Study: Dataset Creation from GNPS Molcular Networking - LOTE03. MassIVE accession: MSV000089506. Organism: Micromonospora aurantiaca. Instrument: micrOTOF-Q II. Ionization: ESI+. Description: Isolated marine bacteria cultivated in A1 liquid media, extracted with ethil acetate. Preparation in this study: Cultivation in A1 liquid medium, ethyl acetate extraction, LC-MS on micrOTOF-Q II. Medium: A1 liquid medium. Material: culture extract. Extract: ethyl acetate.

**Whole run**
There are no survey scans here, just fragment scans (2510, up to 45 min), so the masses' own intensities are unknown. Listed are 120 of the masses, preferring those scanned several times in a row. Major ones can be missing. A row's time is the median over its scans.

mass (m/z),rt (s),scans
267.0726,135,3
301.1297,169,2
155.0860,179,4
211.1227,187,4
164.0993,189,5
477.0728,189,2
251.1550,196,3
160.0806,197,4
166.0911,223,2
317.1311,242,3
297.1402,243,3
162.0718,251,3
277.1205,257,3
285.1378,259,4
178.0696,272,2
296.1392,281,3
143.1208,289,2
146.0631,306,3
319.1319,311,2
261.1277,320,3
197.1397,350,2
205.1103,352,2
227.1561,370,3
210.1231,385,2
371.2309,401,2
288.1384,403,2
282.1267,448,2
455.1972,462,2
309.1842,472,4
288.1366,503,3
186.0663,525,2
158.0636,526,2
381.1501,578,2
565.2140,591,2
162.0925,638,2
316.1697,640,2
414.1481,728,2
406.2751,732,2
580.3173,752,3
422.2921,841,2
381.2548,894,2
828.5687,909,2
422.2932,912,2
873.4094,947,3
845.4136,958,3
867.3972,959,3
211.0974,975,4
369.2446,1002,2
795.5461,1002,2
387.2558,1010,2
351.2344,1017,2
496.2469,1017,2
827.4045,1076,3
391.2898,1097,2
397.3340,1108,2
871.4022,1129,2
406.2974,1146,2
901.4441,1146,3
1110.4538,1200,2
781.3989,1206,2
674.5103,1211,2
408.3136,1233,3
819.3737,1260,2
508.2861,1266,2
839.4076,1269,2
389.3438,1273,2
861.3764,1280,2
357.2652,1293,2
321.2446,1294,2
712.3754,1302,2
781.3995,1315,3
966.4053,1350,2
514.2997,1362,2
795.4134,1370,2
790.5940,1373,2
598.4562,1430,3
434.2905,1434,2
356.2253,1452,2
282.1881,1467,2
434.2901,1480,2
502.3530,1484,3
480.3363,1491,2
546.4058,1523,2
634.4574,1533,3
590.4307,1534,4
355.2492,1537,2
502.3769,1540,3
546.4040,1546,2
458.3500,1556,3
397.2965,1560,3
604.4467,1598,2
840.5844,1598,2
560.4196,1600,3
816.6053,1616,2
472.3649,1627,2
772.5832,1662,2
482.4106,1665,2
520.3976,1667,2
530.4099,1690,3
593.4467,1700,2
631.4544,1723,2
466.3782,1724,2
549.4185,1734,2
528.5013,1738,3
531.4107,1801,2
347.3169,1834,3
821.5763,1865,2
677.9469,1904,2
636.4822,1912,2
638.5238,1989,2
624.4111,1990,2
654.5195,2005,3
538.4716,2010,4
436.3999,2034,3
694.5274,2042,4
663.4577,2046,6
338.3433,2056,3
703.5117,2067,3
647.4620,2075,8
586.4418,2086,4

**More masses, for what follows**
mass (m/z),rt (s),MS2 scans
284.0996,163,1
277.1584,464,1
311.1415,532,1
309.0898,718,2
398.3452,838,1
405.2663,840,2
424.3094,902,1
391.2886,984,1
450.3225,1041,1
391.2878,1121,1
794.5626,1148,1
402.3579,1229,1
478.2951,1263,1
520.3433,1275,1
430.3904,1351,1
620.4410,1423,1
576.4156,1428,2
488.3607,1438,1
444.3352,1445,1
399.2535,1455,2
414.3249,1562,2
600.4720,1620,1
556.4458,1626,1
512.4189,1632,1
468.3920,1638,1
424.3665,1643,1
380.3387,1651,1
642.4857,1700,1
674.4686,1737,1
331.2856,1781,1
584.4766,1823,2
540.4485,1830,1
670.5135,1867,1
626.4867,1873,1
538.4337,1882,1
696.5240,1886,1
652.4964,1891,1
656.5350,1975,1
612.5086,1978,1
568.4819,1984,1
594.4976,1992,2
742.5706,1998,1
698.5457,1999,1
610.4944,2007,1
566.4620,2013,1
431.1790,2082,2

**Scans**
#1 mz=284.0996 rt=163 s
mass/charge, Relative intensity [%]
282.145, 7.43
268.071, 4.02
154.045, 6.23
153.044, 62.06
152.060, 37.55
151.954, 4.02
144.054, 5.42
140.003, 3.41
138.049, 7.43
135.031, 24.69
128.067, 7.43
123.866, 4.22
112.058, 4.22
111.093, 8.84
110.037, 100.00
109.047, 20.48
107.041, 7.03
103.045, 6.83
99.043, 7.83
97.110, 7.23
[M+H]+ of C10H13N5O5; best candidate, uncertain: Guanosine, Nc1nc2c(ncn2C2OC(CO)C(O)C2O)c(=O)[nH]1.
Structure candidates for C10H13N5O5 [M+H]+, most likely first:
  Guanosine, Nc1nc2c(ncn2C2OC(CO)C(O)C2O)c(=O)[nH]1 (58%)
  Nc1nc2c(ncn2C2(O)CC(O)C(CO)O2)c(=O)[nH]1 (4%)
  2-amino-9-(3,4,5-trihydroxyoxan-2-yl)-1H-purin-6-one, Nc1nc2c(ncn2C2OCC(O)C(O)C2O)c(=O)[nH]1 (3%)
  Crotonoside, Nc1nc(O)nc2c1ncn2C1OC(CO)C(O)C1O (3%)
  something else (32%)
Fragment ions:
  m/z 111.093 C6H11N2+
  m/z 135.031 C5H3N4O+

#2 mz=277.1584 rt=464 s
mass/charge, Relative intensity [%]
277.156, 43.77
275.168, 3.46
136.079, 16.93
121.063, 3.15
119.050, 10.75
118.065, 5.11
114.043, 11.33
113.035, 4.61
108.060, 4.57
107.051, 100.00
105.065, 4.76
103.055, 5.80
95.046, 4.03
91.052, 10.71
[M+H]+ of C15H20N2O3; probably Cyclo(Tyr-Leu), CC(C)CC1NC(=O)C(Cc2ccc(O)cc2)NC1=O or a near isomer.
Fragment ions:
  m/z 91.052 C2H7N2O2+
  m/z 103.055 C8H7+
  m/z 105.065 C3H9N2O2+
  m/z 107.051 C7H7O+
  m/z 113.035 C4H5N2O2+
  m/z 118.065 C8H8N+
  m/z 119.050 C8H7O+
  m/z 277.156 precursor

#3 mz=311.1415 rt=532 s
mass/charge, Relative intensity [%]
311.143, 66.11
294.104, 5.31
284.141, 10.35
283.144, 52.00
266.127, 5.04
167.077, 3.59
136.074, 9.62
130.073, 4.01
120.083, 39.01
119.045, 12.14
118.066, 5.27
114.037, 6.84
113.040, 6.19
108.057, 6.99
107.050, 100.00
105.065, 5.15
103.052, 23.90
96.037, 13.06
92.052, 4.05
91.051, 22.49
[M+H]+ of C18H18N2O3; probably cyclo(L-Tyr-Phe), O=C1NC(Cc2ccc(O)cc2)C(=O)NC1Cc1ccccc1 or a near isomer.
Fragment ions:
  m/z 91.051 C2H7N2O2+
  m/z 103.052 C3H7N2O2+
  m/z 105.065 C3H9N2O2+
  m/z 107.050 C7H7O+
  m/z 113.040 C9H5+
  m/z 118.066 C8H8N+
  m/z 119.045 C3H7N2O3+
  m/z 136.074 C8H10NO+
  m/z 283.144 C17H19N2O2+

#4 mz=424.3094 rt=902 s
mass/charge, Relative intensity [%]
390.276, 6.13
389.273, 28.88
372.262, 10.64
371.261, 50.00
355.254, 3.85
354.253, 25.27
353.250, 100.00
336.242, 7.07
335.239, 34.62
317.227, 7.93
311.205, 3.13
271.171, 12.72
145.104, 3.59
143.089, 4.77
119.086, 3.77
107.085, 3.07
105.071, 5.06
[M+NH4]+ of C24H38O5; probably 7-Ketodeoxycholic acid, CC(CCC(=O)O)C1CCC2C3C(=O)CC4CC(O)CCC4(C)C3CC(O)C12C or a near isomer.
Structure candidates for C24H38O5 [M+NH4]+, most likely first:
  7-Ketodeoxycholic acid, CC(CCC(=O)O)C1CCC2C3C(=O)CC4CC(O)CCC4(C)C3CC(O)C12C (47%)
  something else (53%)
Fragment ions:
  m/z 105.071 C8H9+
  m/z 335.239 C24H31O+
  m/z 353.250 C24H33O2+
  m/z 371.261 C24H35O3+
  m/z 389.273 C24H37O4+

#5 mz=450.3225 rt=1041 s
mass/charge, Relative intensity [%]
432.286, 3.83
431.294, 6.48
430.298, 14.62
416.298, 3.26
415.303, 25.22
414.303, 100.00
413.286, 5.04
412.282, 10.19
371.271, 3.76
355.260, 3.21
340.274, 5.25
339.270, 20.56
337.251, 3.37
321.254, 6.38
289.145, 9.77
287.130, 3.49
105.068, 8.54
[M+H]+ of C26H43NO5: Glycoursodeoxycholic acid, CC(CCC(=O)NCC(=O)O)C1CCC2C3C(O)CC4CC(O)CCC4(C)C3CCC12C, or an isomer much like it.
Fragment ions:
  m/z 105.068 C8H9+
  m/z 321.254 C24H33+
  m/z 339.270 C24H35O+
  m/z 414.303 C26H40NO3+

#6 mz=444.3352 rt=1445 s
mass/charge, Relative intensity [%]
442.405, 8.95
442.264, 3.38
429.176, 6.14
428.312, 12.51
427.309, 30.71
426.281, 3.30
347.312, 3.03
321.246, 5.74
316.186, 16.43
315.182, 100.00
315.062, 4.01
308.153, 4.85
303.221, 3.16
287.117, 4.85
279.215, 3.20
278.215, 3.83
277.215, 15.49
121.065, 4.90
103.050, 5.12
Likely CC(C)(C)CC(C)(C)c1ccc(OCCOCCOCCOCCOCCO)cc1 (C24H42O6, [M+NH4]+).
Structure candidates for C24H42O6 [M+NH4]+, most likely first:
  CC(C)(C)CC(C)(C)c1ccc(OCCOCCOCCOCCOCCO)cc1 (70%)
  something else (30%)
Fragment ions:
  m/z 121.065 C8H9O+
  m/z 315.182 C16H27O6+ (piece *c1ccc(OCCOCCOCCOCCOCCO)cc1)
  m/z 427.309 C24H43O6+

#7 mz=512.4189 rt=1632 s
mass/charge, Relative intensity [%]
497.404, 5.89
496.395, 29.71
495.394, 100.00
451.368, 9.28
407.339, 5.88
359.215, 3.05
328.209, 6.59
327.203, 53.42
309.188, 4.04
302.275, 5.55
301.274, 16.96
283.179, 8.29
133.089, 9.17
[M+NH4]+ of C26H54O8; a weak lead is Dodecylheptaglycol, CCCCCCCCCCCCOCCOCCOCCOCCOCCOCCOCCO or something close to it.
Fragment ions:
  m/z 283.179 C12H27O7+
  m/z 327.203 C14H31O8+
  m/z 407.339 C22H47O6+
  m/z 451.368 C24H51O7+
  m/z 495.394 C26H55O8+

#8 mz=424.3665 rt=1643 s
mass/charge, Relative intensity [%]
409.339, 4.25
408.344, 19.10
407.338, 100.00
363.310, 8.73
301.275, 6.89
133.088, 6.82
[M+NH4]+ of C22H46O6; a weak lead is Laureth-5, CCCCCCCCCCCCOCCOCCOCCOCCOCCO or something close to it. Class: Organooxygen compounds.
Fragment ions:
  m/z 363.310 C20H43O5+
  m/z 407.338 C22H47O6+

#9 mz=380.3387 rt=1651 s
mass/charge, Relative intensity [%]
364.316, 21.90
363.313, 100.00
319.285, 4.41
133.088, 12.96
[M+NH4]+ of C20H42O5; probably 3,6,9,12-Tetraoxatetracosan-1-ol, CCCCCCCCCCCCOCCOCCOCCOCCO or a near isomer. Class: Organooxygen compounds.
Fragment ions:
  m/z 319.285 C18H39O4+
  m/z 363.313 C20H43O5+

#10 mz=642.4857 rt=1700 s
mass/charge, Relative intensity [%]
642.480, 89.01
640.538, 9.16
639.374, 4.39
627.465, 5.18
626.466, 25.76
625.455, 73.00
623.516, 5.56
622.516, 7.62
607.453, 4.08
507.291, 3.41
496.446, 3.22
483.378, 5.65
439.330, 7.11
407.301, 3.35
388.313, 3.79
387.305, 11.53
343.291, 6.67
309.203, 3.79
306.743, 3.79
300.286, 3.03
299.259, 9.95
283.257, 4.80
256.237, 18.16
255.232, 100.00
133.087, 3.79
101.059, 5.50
[M+NH4]+ of C32H64O11; a weak lead is CCCCCCCCCCCCCC(=O)OCCOCCOCCOCCOCCOCCOCCOCCOCCO or something close to it.
Fragment ions:
  m/z 101.059 C5H9O2+
  m/z 255.232 C16H31O2+
  m/z 299.259 C18H35O3+
  m/z 439.330 C22H47O8+
  m/z 625.455 C32H65O11+
  m/z 642.480 precursor

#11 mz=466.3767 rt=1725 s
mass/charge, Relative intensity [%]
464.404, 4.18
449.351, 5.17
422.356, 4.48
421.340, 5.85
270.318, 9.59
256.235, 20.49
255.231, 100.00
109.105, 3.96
[M+NH4]+ of C24H48O7; a weak lead is CCCCCCCCCCCCCC(=O)OCCOCCOCCOCCOCCO or something close to it.
Fragment ions:
  m/z 255.231 C16H31O2+
  m/z 270.318 C18H40N+
  m/z 449.351 C24H49O7+

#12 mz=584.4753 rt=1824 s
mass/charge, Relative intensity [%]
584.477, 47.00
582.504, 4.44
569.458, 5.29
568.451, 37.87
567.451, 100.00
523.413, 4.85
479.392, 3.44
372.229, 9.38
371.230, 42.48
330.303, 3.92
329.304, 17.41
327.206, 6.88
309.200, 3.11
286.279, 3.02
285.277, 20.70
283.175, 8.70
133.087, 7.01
[M+NH4]+ of C30H62O9; a weak lead is CCCCCCCCCCCCCCOCCOCCOCCOCCOCCOCCOCCOCCO or something close to it.
Fragment ions:
  m/z 133.087 C6H13O3+
  m/z 283.175 C12H27O7+
  m/z 285.277 C18H37O2+
  m/z 371.230 C16H35O9+
  m/z 567.451 C30H63O9+
  m/z 584.477 precursor

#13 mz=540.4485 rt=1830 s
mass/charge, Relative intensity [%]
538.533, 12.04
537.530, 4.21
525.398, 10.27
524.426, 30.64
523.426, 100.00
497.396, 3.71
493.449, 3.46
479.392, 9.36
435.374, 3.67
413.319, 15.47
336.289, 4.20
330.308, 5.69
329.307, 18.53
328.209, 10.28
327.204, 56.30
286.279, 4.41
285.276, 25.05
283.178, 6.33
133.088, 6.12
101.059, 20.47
[M+NH4]+ of C28H58O8; a weak lead is CCCCCCCCCCCCCCOCCOCCOCCOCCOCCOCCOCCO or something close to it.
Fragment ions:
  m/z 101.059 C5H9O2+
  m/z 285.276 C18H37O2+
  m/z 327.204 C14H31O8+
  m/z 479.392 C26H55O7+
  m/z 523.426 C28H59O8+

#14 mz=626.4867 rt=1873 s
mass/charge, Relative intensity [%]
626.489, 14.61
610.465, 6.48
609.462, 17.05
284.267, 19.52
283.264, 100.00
[M+NH4]+ of C32H64O10; probably CCCCCCCCCCCCCCCC(=O)OCCOCCOCCOCCOCCOCCOCCOCCO or a near isomer.
Fragment ions:
  m/z 283.264 C18H35O2+
  m/z 609.462 C32H65O10+
  m/z 626.489 precursor

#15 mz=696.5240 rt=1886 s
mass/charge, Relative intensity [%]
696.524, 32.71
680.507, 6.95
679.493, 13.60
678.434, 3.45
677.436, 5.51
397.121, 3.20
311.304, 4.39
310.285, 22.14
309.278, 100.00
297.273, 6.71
[M+NH4]+ of C36H70O11; a weak lead is CCCCCCCCC=CCCCCCCCC(=O)OCCOCCOCCOCCOCCOCCOCCOCCOCCO or something close to it.
Fragment ions:
  m/z 309.278 C20H37O2+
  m/z 679.493 C36H71O11+
  m/z 696.524 precursor

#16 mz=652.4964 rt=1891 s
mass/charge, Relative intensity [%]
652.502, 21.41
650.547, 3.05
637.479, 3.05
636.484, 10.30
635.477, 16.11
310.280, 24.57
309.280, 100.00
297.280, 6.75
[M+NH4]+ of C34H66O10; a weak lead is CCCCCCCCC=CCCCCCCCC(=O)OCCOCCOCCOCCOCCOCCOCCOCCO or something close to it. Class: Fatty Acyls.
Fragment ions:
  m/z 297.280 C19H37O2+
  m/z 309.280 C20H37O2+
  m/z 635.477 C34H67O10+
  m/z 652.502 precursor

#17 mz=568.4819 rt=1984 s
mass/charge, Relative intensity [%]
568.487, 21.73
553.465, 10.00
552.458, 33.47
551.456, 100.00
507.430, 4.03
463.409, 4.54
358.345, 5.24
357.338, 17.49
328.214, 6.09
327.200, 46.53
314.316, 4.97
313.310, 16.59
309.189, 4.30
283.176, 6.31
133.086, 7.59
[M+NH4]+ of C30H62O8; a weak lead is CCCCCCCCCCCCCCCCOCCOCCOCCOCCOCCOCCOCCO or something close to it. Class: Organooxygen compounds.
Fragment ions:
  m/z 283.176 C12H27O7+
  m/z 327.200 C14H31O8+
  m/z 507.430 C28H59O7+
  m/z 551.456 C30H63O8+

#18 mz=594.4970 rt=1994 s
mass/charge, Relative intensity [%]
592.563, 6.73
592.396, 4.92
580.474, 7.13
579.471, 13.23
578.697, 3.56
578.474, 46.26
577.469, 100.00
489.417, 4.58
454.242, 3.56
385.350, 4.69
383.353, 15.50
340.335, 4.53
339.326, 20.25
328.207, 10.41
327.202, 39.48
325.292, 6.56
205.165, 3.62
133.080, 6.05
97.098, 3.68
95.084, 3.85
[M+NH4]+ of C32H64O8; a weak lead is CCCCCCCCC=CCCCCCCCCOCCOCCOCCOCCOCCOCCOCCO or something close to it.
Fragment ions:
  m/z 325.292 C24H37+
  m/z 327.202 C14H31O8+
  m/z 489.417 C28H57O6+
  m/z 577.469 C32H65O8+
  m/z 580.474 C31H66NO8+

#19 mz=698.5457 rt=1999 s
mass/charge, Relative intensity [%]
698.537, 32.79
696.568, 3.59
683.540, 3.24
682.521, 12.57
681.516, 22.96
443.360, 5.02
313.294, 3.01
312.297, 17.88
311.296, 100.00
[M+NH4]+ of C36H72O11; a weak lead is CCCCCCCCCCCCCCCCCC(=O)OCCOCCOCCOCCOCCOCCOCCOCCOCCO or something close to it.
Fragment ions:
  m/z 311.296 C20H39O2+
  m/z 681.516 C36H73O11+
  m/z 698.537 precursor

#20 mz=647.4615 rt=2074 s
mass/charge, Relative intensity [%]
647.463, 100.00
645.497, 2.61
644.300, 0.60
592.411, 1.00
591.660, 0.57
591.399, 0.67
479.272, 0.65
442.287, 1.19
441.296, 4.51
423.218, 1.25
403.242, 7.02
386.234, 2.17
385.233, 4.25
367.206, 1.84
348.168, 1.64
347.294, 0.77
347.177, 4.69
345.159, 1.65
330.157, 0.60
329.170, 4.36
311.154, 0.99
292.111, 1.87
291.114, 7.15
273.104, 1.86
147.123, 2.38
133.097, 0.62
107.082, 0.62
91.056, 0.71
[M+H]+ of C42H63O3P; a weak lead is Irgafos 168, CC(C)(C)c1ccc(OP(Oc2ccc(C(C)(C)C)cc2C(C)(C)C)Oc2ccc(C(C)(C)C)cc2C(C)(C)C)c(C(C)(C)C)c1 or something close to it. Class: Benzene and substituted derivatives.
Structure candidates for C42H63O3P [M+H]+, most likely first:
  Irgafos 168, CC(C)(C)c1ccc(OP(Oc2ccc(C(C)(C)C)cc2C(C)(C)C)Oc2ccc(C(C)(C)C)cc2C(C)(C)C)c(C(C)(C)C)c1 (43%)
  tris(2,6-ditert-butylphenyl) phosphite, CC(C)(C)c1cccc(C(C)(C)C)c1OP(Oc1c(C(C)(C)C)cccc1C(C)(C)C)Oc1c(C(C)(C)C)cccc1C(C)(C)C (11%)
  tris(2,3-ditert-butylphenyl) phosphite, CC(C)(C)c1cccc(OP(Oc2cccc(C(C)(C)C)c2C(C)(C)C)Oc2cccc(C(C)(C)C)c2C(C)(C)C)c1C(C)(C)C (3%)
  something else (43%)
Fragment ions:
  m/z 91.056 C7H7+
  m/z 345.159 C20H26O3P+
  m/z 403.242 C24H36O3P+
  m/z 479.272 C30H40O3P+
  m/z 591.399 C38H56O3P+
  m/z 647.463 precursor

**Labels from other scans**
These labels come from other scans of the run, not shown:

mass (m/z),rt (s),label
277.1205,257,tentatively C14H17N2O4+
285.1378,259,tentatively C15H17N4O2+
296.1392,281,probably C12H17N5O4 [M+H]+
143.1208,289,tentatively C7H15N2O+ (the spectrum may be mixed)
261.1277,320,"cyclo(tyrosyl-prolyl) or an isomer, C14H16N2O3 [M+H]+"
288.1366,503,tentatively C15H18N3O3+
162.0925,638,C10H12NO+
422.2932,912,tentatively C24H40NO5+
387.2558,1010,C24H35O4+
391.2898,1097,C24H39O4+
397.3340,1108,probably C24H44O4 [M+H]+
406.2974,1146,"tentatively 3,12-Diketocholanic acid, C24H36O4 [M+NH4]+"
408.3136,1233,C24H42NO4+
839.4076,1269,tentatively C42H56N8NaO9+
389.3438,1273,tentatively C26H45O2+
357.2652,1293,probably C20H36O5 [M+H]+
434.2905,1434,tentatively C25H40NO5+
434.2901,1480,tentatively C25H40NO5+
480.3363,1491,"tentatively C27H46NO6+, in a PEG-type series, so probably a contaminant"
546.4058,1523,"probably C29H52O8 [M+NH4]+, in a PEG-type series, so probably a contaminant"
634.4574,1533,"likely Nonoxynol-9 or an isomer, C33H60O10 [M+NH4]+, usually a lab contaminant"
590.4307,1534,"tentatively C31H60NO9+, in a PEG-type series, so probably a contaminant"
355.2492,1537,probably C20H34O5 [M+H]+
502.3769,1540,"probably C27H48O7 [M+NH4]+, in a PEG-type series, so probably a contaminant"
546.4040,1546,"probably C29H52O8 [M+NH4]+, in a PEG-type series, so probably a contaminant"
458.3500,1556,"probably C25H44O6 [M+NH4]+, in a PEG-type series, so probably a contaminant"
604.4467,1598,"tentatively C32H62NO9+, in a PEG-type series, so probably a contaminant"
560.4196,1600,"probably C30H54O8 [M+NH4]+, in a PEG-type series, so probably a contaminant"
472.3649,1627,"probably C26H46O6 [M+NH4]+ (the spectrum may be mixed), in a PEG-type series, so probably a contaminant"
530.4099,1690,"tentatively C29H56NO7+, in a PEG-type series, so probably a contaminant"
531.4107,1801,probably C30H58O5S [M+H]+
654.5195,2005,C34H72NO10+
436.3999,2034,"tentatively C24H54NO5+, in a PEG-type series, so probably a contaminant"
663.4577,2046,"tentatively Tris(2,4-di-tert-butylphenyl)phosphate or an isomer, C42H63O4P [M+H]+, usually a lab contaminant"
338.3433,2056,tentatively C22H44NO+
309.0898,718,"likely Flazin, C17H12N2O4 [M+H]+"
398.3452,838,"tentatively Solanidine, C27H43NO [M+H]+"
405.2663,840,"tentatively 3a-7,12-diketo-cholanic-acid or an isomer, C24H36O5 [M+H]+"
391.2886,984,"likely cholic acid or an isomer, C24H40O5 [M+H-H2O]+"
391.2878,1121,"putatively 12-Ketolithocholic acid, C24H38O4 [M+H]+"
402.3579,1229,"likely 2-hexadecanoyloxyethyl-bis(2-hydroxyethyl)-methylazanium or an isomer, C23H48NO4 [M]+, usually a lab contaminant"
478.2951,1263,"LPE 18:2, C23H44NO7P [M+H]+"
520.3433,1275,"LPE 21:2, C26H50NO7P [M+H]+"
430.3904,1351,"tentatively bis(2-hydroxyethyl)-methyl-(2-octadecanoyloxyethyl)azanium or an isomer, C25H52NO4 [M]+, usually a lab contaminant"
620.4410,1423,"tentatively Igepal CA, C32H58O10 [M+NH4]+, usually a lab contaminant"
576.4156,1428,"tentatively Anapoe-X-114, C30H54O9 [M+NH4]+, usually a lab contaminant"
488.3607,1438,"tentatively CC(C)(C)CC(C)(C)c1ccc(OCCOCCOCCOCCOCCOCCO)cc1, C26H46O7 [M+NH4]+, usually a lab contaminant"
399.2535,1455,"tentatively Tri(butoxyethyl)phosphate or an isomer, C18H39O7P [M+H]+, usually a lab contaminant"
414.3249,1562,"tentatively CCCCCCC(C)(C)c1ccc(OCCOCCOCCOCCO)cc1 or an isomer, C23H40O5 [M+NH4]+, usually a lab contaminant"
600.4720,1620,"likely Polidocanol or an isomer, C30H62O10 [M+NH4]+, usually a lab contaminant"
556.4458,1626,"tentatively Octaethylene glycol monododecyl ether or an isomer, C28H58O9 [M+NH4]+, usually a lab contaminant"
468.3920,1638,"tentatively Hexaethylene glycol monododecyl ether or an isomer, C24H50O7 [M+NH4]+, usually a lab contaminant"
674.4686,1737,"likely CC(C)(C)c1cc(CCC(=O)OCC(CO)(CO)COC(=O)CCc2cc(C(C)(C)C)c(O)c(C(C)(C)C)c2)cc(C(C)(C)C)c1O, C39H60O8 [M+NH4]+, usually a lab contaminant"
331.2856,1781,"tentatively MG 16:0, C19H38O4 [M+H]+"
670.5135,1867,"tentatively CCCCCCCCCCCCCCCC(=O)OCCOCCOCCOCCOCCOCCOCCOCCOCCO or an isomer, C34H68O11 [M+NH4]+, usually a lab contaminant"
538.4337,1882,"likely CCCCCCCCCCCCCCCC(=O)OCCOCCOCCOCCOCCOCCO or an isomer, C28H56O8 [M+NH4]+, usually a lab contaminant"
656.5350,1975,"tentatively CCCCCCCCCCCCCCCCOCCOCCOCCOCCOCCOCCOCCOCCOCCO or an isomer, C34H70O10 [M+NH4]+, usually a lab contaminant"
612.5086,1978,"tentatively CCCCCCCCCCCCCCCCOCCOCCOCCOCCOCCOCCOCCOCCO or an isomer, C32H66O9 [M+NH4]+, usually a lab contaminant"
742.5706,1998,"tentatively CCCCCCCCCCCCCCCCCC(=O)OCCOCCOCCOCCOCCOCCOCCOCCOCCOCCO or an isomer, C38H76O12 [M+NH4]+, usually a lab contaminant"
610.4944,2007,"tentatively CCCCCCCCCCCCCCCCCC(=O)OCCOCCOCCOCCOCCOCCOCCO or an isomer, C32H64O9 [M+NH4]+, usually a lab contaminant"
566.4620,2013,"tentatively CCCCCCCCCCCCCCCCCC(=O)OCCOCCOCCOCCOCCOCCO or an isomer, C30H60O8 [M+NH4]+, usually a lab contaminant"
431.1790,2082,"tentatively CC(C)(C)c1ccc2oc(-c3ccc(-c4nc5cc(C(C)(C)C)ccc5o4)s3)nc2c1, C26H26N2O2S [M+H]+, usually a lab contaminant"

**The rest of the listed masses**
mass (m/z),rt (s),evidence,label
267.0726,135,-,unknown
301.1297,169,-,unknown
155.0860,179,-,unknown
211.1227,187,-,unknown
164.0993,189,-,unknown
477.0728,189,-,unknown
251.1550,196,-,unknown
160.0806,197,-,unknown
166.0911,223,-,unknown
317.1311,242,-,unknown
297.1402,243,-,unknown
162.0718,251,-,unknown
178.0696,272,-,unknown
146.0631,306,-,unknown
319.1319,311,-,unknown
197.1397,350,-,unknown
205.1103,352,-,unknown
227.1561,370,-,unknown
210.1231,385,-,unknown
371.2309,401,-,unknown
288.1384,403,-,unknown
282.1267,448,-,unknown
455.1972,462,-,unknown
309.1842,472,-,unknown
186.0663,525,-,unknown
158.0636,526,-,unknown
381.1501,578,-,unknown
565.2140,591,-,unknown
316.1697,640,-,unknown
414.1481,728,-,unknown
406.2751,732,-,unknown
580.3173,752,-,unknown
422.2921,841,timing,"probably [M+NH4]+ of the molecule that gives 405.2663 (tentatively 3a-7,12-diketo-cholanic-acid or an isomer)"
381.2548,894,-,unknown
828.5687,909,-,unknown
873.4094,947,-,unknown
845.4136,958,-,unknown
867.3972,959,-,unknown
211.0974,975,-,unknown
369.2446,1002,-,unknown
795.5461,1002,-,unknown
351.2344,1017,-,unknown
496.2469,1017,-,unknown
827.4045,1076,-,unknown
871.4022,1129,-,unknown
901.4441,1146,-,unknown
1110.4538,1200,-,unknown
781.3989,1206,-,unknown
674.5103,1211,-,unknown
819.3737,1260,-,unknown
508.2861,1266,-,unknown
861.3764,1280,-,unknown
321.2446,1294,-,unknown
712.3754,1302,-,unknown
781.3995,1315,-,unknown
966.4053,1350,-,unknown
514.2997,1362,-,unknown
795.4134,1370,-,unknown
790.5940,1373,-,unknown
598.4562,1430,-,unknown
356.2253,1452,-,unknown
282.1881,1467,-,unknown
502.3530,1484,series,"probably a PEG-type polymer or detergent, in a series 44.026 Da apart in neutral mass"
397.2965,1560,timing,"probably [M+H]+ of the molecule that gives 414.3249 (tentatively CCCCCCC(C)(C)c1ccc(OCCOCCOCCOCCO)cc1 or an isomer), usually a lab contaminant"
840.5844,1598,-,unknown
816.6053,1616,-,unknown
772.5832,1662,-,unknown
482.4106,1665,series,"probably a PEG-type polymer or detergent, in a series 44.026 Da apart in neutral mass"
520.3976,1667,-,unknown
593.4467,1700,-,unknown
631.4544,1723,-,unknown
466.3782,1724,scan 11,"tentatively CCCCCCCCCCCCCC(=O)OCCOCCOCCOCCOCCO or an isomer, C24H48O7 [M+NH4]+, usually a lab contaminant"
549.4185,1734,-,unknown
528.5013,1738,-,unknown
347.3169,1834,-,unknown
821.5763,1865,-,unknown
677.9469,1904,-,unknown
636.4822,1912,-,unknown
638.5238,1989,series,"probably a PEG-type polymer or detergent, in a series 44.026 Da apart in neutral mass"
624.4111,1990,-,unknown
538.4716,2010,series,"probably a PEG-type polymer or detergent, in a series 44.026 Da apart in neutral mass"
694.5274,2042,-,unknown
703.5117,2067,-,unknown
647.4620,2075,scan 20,"tentatively Irgafos 168 or an isomer, C42H63O3P [M+H]+, usually a lab contaminant"
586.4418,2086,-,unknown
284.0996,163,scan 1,"tentatively Guanosine, C10H13N5O5 [M+H]+"
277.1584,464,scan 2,"likely Cyclo(Tyr-Leu) or an isomer, C15H20N2O3 [M+H]+"
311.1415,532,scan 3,"likely cyclo(L-Tyr-Phe) or an isomer, C18H18N2O3 [M+H]+"
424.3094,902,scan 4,"likely 7-Ketodeoxycholic acid or an isomer, C24H38O5 [M+NH4]+"
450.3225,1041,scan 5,"Glycoursodeoxycholic acid or an isomer, C26H43NO5 [M+H]+"
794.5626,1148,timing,"probably [2M+NH4]+ of the molecule that gives 406.2974 (tentatively 3,12-Diketocholanic acid)"
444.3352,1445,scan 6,"likely CC(C)(C)CC(C)(C)c1ccc(OCCOCCOCCOCCOCCO)cc1, C24H42O6 [M+NH4]+, usually a lab contaminant"
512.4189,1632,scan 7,"tentatively Dodecylheptaglycol or an isomer, C26H54O8 [M+NH4]+, usually a lab contaminant"
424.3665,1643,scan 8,"tentatively Laureth-5 or an isomer, C22H46O6 [M+NH4]+, usually a lab contaminant"
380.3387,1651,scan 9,"likely 3,6,9,12-Tetraoxatetracosan-1-ol or an isomer, C20H42O5 [M+NH4]+, usually a lab contaminant"
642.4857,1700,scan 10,"tentatively CCCCCCCCCCCCCC(=O)OCCOCCOCCOCCOCCOCCOCCOCCOCCO or an isomer, C32H64O11 [M+NH4]+, usually a lab contaminant"
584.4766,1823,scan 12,"tentatively CCCCCCCCCCCCCCOCCOCCOCCOCCOCCOCCOCCOCCO or an isomer, C30H62O9 [M+NH4]+, usually a lab contaminant"
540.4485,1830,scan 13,"tentatively CCCCCCCCCCCCCCOCCOCCOCCOCCOCCOCCOCCO or an isomer, C28H58O8 [M+NH4]+, usually a lab contaminant"
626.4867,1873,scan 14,"likely CCCCCCCCCCCCCCCC(=O)OCCOCCOCCOCCOCCOCCOCCOCCO or an isomer, C32H64O10 [M+NH4]+, usually a lab contaminant"
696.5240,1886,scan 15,"tentatively CCCCCCCCC=CCCCCCCCC(=O)OCCOCCOCCOCCOCCOCCOCCOCCOCCO or an isomer, C36H70O11 [M+NH4]+, usually a lab contaminant"
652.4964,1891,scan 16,"tentatively CCCCCCCCC=CCCCCCCCC(=O)OCCOCCOCCOCCOCCOCCOCCOCCO or an isomer, C34H66O10 [M+NH4]+, usually a lab contaminant"
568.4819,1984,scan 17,"tentatively CCCCCCCCCCCCCCCCOCCOCCOCCOCCOCCOCCOCCO or an isomer, C30H62O8 [M+NH4]+, usually a lab contaminant"
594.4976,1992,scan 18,"tentatively CCCCCCCCC=CCCCCCCCCOCCOCCOCCOCCOCCOCCOCCO or an isomer, C32H64O8 [M+NH4]+, usually a lab contaminant"
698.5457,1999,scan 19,"tentatively CCCCCCCCCCCCCCCCCC(=O)OCCOCCOCCOCCOCCOCCOCCOCCOCCO or an isomer, C36H72O11 [M+NH4]+, usually a lab contaminant"

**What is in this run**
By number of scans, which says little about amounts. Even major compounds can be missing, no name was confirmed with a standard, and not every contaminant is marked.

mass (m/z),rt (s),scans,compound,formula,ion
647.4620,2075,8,"tentatively Irgafos 168 or an isomer, usually a lab contaminant",C42H63O3P,[M+H]+
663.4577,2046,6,"tentatively Tris(2,4-di-tert-butylphenyl)phosphate or an isomer, usually a lab contaminant",C42H63O4P,[M+H]+
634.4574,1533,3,"likely Nonoxynol-9 or an isomer, usually a lab contaminant",C33H60O10,[M+NH4]+
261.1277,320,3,cyclo(tyrosyl-prolyl) or an isomer,C14H16N2O3,[M+H]+
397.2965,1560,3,"tentatively CCCCCCC(C)(C)c1ccc(OCCOCCOCCOCCO)cc1 or an isomer, usually a lab contaminant",C23H40O5,probably [M+H]+
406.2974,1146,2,"tentatively 3,12-Diketocholanic acid",C24H36O4,[M+NH4]+
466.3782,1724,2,"tentatively CCCCCCCCCCCCCC(=O)OCCOCCOCCOCCOCCO or an isomer, usually a lab contaminant",C24H48O7,[M+NH4]+
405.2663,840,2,"tentatively 3a-7,12-diketo-cholanic-acid or an isomer",C24H36O5,[M+H]+
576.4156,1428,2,"tentatively Anapoe-X-114, usually a lab contaminant",C30H54O9,[M+NH4]+
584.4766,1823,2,"tentatively CCCCCCCCCCCCCCOCCOCCOCCOCCOCCOCCOCCOCCO or an isomer, usually a lab contaminant",C30H62O9,[M+NH4]+
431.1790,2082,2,"tentatively CC(C)(C)c1ccc2oc(-c3ccc(-c4nc5cc(C(C)(C)C)ccc5o4)s3)nc2c1, usually a lab contaminant",C26H26N2O2S,[M+H]+
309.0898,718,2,likely Flazin,C17H12N2O4,[M+H]+
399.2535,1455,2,"tentatively Tri(butoxyethyl)phosphate or an isomer, usually a lab contaminant",C18H39O7P,[M+H]+
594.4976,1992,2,"tentatively CCCCCCCCC=CCCCCCCCCOCCOCCOCCOCCOCCOCCOCCO or an isomer, usually a lab contaminant",C32H64O8,[M+NH4]+
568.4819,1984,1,"tentatively CCCCCCCCCCCCCCCCOCCOCCOCCOCCOCCOCCOCCO or an isomer, usually a lab contaminant",C30H62O8,[M+NH4]+
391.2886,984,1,likely cholic acid or an isomer,C24H40O5,[M+H-H2O]+
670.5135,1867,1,"tentatively CCCCCCCCCCCCCCCC(=O)OCCOCCOCCOCCOCCOCCOCCOCCOCCO or an isomer, usually a lab contaminant",C34H68O11,[M+NH4]+
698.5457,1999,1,"tentatively CCCCCCCCCCCCCCCCCC(=O)OCCOCCOCCOCCOCCOCCOCCOCCOCCO or an isomer, usually a lab contaminant",C36H72O11,[M+NH4]+
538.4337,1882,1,"likely CCCCCCCCCCCCCCCC(=O)OCCOCCOCCOCCOCCOCCO or an isomer, usually a lab contaminant",C28H56O8,[M+NH4]+
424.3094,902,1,likely 7-Ketodeoxycholic acid or an isomer,C24H38O5,[M+NH4]+
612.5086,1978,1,"tentatively CCCCCCCCCCCCCCCCOCCOCCOCCOCCOCCOCCOCCOCCO or an isomer, usually a lab contaminant",C32H66O9,[M+NH4]+
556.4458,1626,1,"tentatively Octaethylene glycol monododecyl ether or an isomer, usually a lab contaminant",C28H58O9,[M+NH4]+
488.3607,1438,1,"tentatively CC(C)(C)CC(C)(C)c1ccc(OCCOCCOCCOCCOCCOCCO)cc1, usually a lab contaminant",C26H46O7,[M+NH4]+
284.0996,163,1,tentatively Guanosine,C10H13N5O5,[M+H]+
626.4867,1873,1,"likely CCCCCCCCCCCCCCCC(=O)OCCOCCOCCOCCOCCOCCOCCOCCO or an isomer, usually a lab contaminant",C32H64O10,[M+NH4]+
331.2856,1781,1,tentatively MG 16:0,C19H38O4,[M+H]+
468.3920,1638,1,"tentatively Hexaethylene glycol monododecyl ether or an isomer, usually a lab contaminant",C24H50O7,[M+NH4]+
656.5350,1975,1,"tentatively CCCCCCCCCCCCCCCCOCCOCCOCCOCCOCCOCCOCCOCCOCCO or an isomer, usually a lab contaminant",C34H70O10,[M+NH4]+
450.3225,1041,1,Glycoursodeoxycholic acid or an isomer,C26H43NO5,[M+H]+
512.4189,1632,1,"tentatively Dodecylheptaglycol or an isomer, usually a lab contaminant",C26H54O8,[M+NH4]+
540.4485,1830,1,"tentatively CCCCCCCCCCCCCCOCCOCCOCCOCCOCCOCCOCCO or an isomer, usually a lab contaminant",C28H58O8,[M+NH4]+
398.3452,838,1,tentatively Solanidine,C27H43NO,[M+H]+
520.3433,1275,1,LPE 21:2,C26H50NO7P,[M+H]+
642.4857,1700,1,"tentatively CCCCCCCCCCCCCC(=O)OCCOCCOCCOCCOCCOCCOCCOCCOCCO or an isomer, usually a lab contaminant",C32H64O11,[M+NH4]+
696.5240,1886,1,"tentatively CCCCCCCCC=CCCCCCCCC(=O)OCCOCCOCCOCCOCCOCCOCCOCCOCCO or an isomer, usually a lab contaminant",C36H70O11,[M+NH4]+
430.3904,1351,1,"tentatively bis(2-hydroxyethyl)-methyl-(2-octadecanoyloxyethyl)azanium or an isomer, usually a lab contaminant",C25H52NO4,[M]+
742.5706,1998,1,"tentatively CCCCCCCCCCCCCCCCCC(=O)OCCOCCOCCOCCOCCOCCOCCOCCOCCOCCO or an isomer, usually a lab contaminant",C38H76O12,[M+NH4]+
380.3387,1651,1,"likely 3,6,9,12-Tetraoxatetracosan-1-ol or an isomer, usually a lab contaminant",C20H42O5,[M+NH4]+
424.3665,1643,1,"tentatively Laureth-5 or an isomer, usually a lab contaminant",C22H46O6,[M+NH4]+
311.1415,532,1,likely cyclo(L-Tyr-Phe) or an isomer,C18H18N2O3,[M+H]+
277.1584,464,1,likely Cyclo(Tyr-Leu) or an isomer,C15H20N2O3,[M+H]+
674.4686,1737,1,"likely CC(C)(C)c1cc(CCC(=O)OCC(CO)(CO)COC(=O)CCc2cc(C(C)(C)C)c(O)c(C(C)(C)C)c2)cc(C(C)(C)C)c1O, usually a lab contaminant",C39H60O8,[M+NH4]+
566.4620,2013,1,"tentatively CCCCCCCCCCCCCCCCCC(=O)OCCOCCOCCOCCOCCOCCO or an isomer, usually a lab contaminant",C30H60O8,[M+NH4]+
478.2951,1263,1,LPE 18:2,C23H44NO7P,[M+H]+
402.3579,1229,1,"likely 2-hexadecanoyloxyethyl-bis(2-hydroxyethyl)-methylazanium or an isomer, usually a lab contaminant",C23H48NO4,[M]+
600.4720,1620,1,"likely Polidocanol or an isomer, usually a lab contaminant",C30H62O10,[M+NH4]+
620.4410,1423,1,"tentatively Igepal CA, usually a lab contaminant",C32H58O10,[M+NH4]+
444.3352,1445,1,"likely CC(C)(C)CC(C)(C)c1ccc(OCCOCCOCCOCCOCCO)cc1, usually a lab contaminant",C24H42O6,[M+NH4]+
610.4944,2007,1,"tentatively CCCCCCCCCCCCCCCCCC(=O)OCCOCCOCCOCCOCCOCCOCCO or an isomer, usually a lab contaminant",C32H64O9,[M+NH4]+
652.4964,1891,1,"tentatively CCCCCCCCC=CCCCCCCCC(=O)OCCOCCOCCOCCOCCOCCOCCOCCO or an isomer, usually a lab contaminant",C34H66O10,[M+NH4]+
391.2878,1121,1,putatively 12-Ketolithocholic acid,C24H38O4,[M+H]+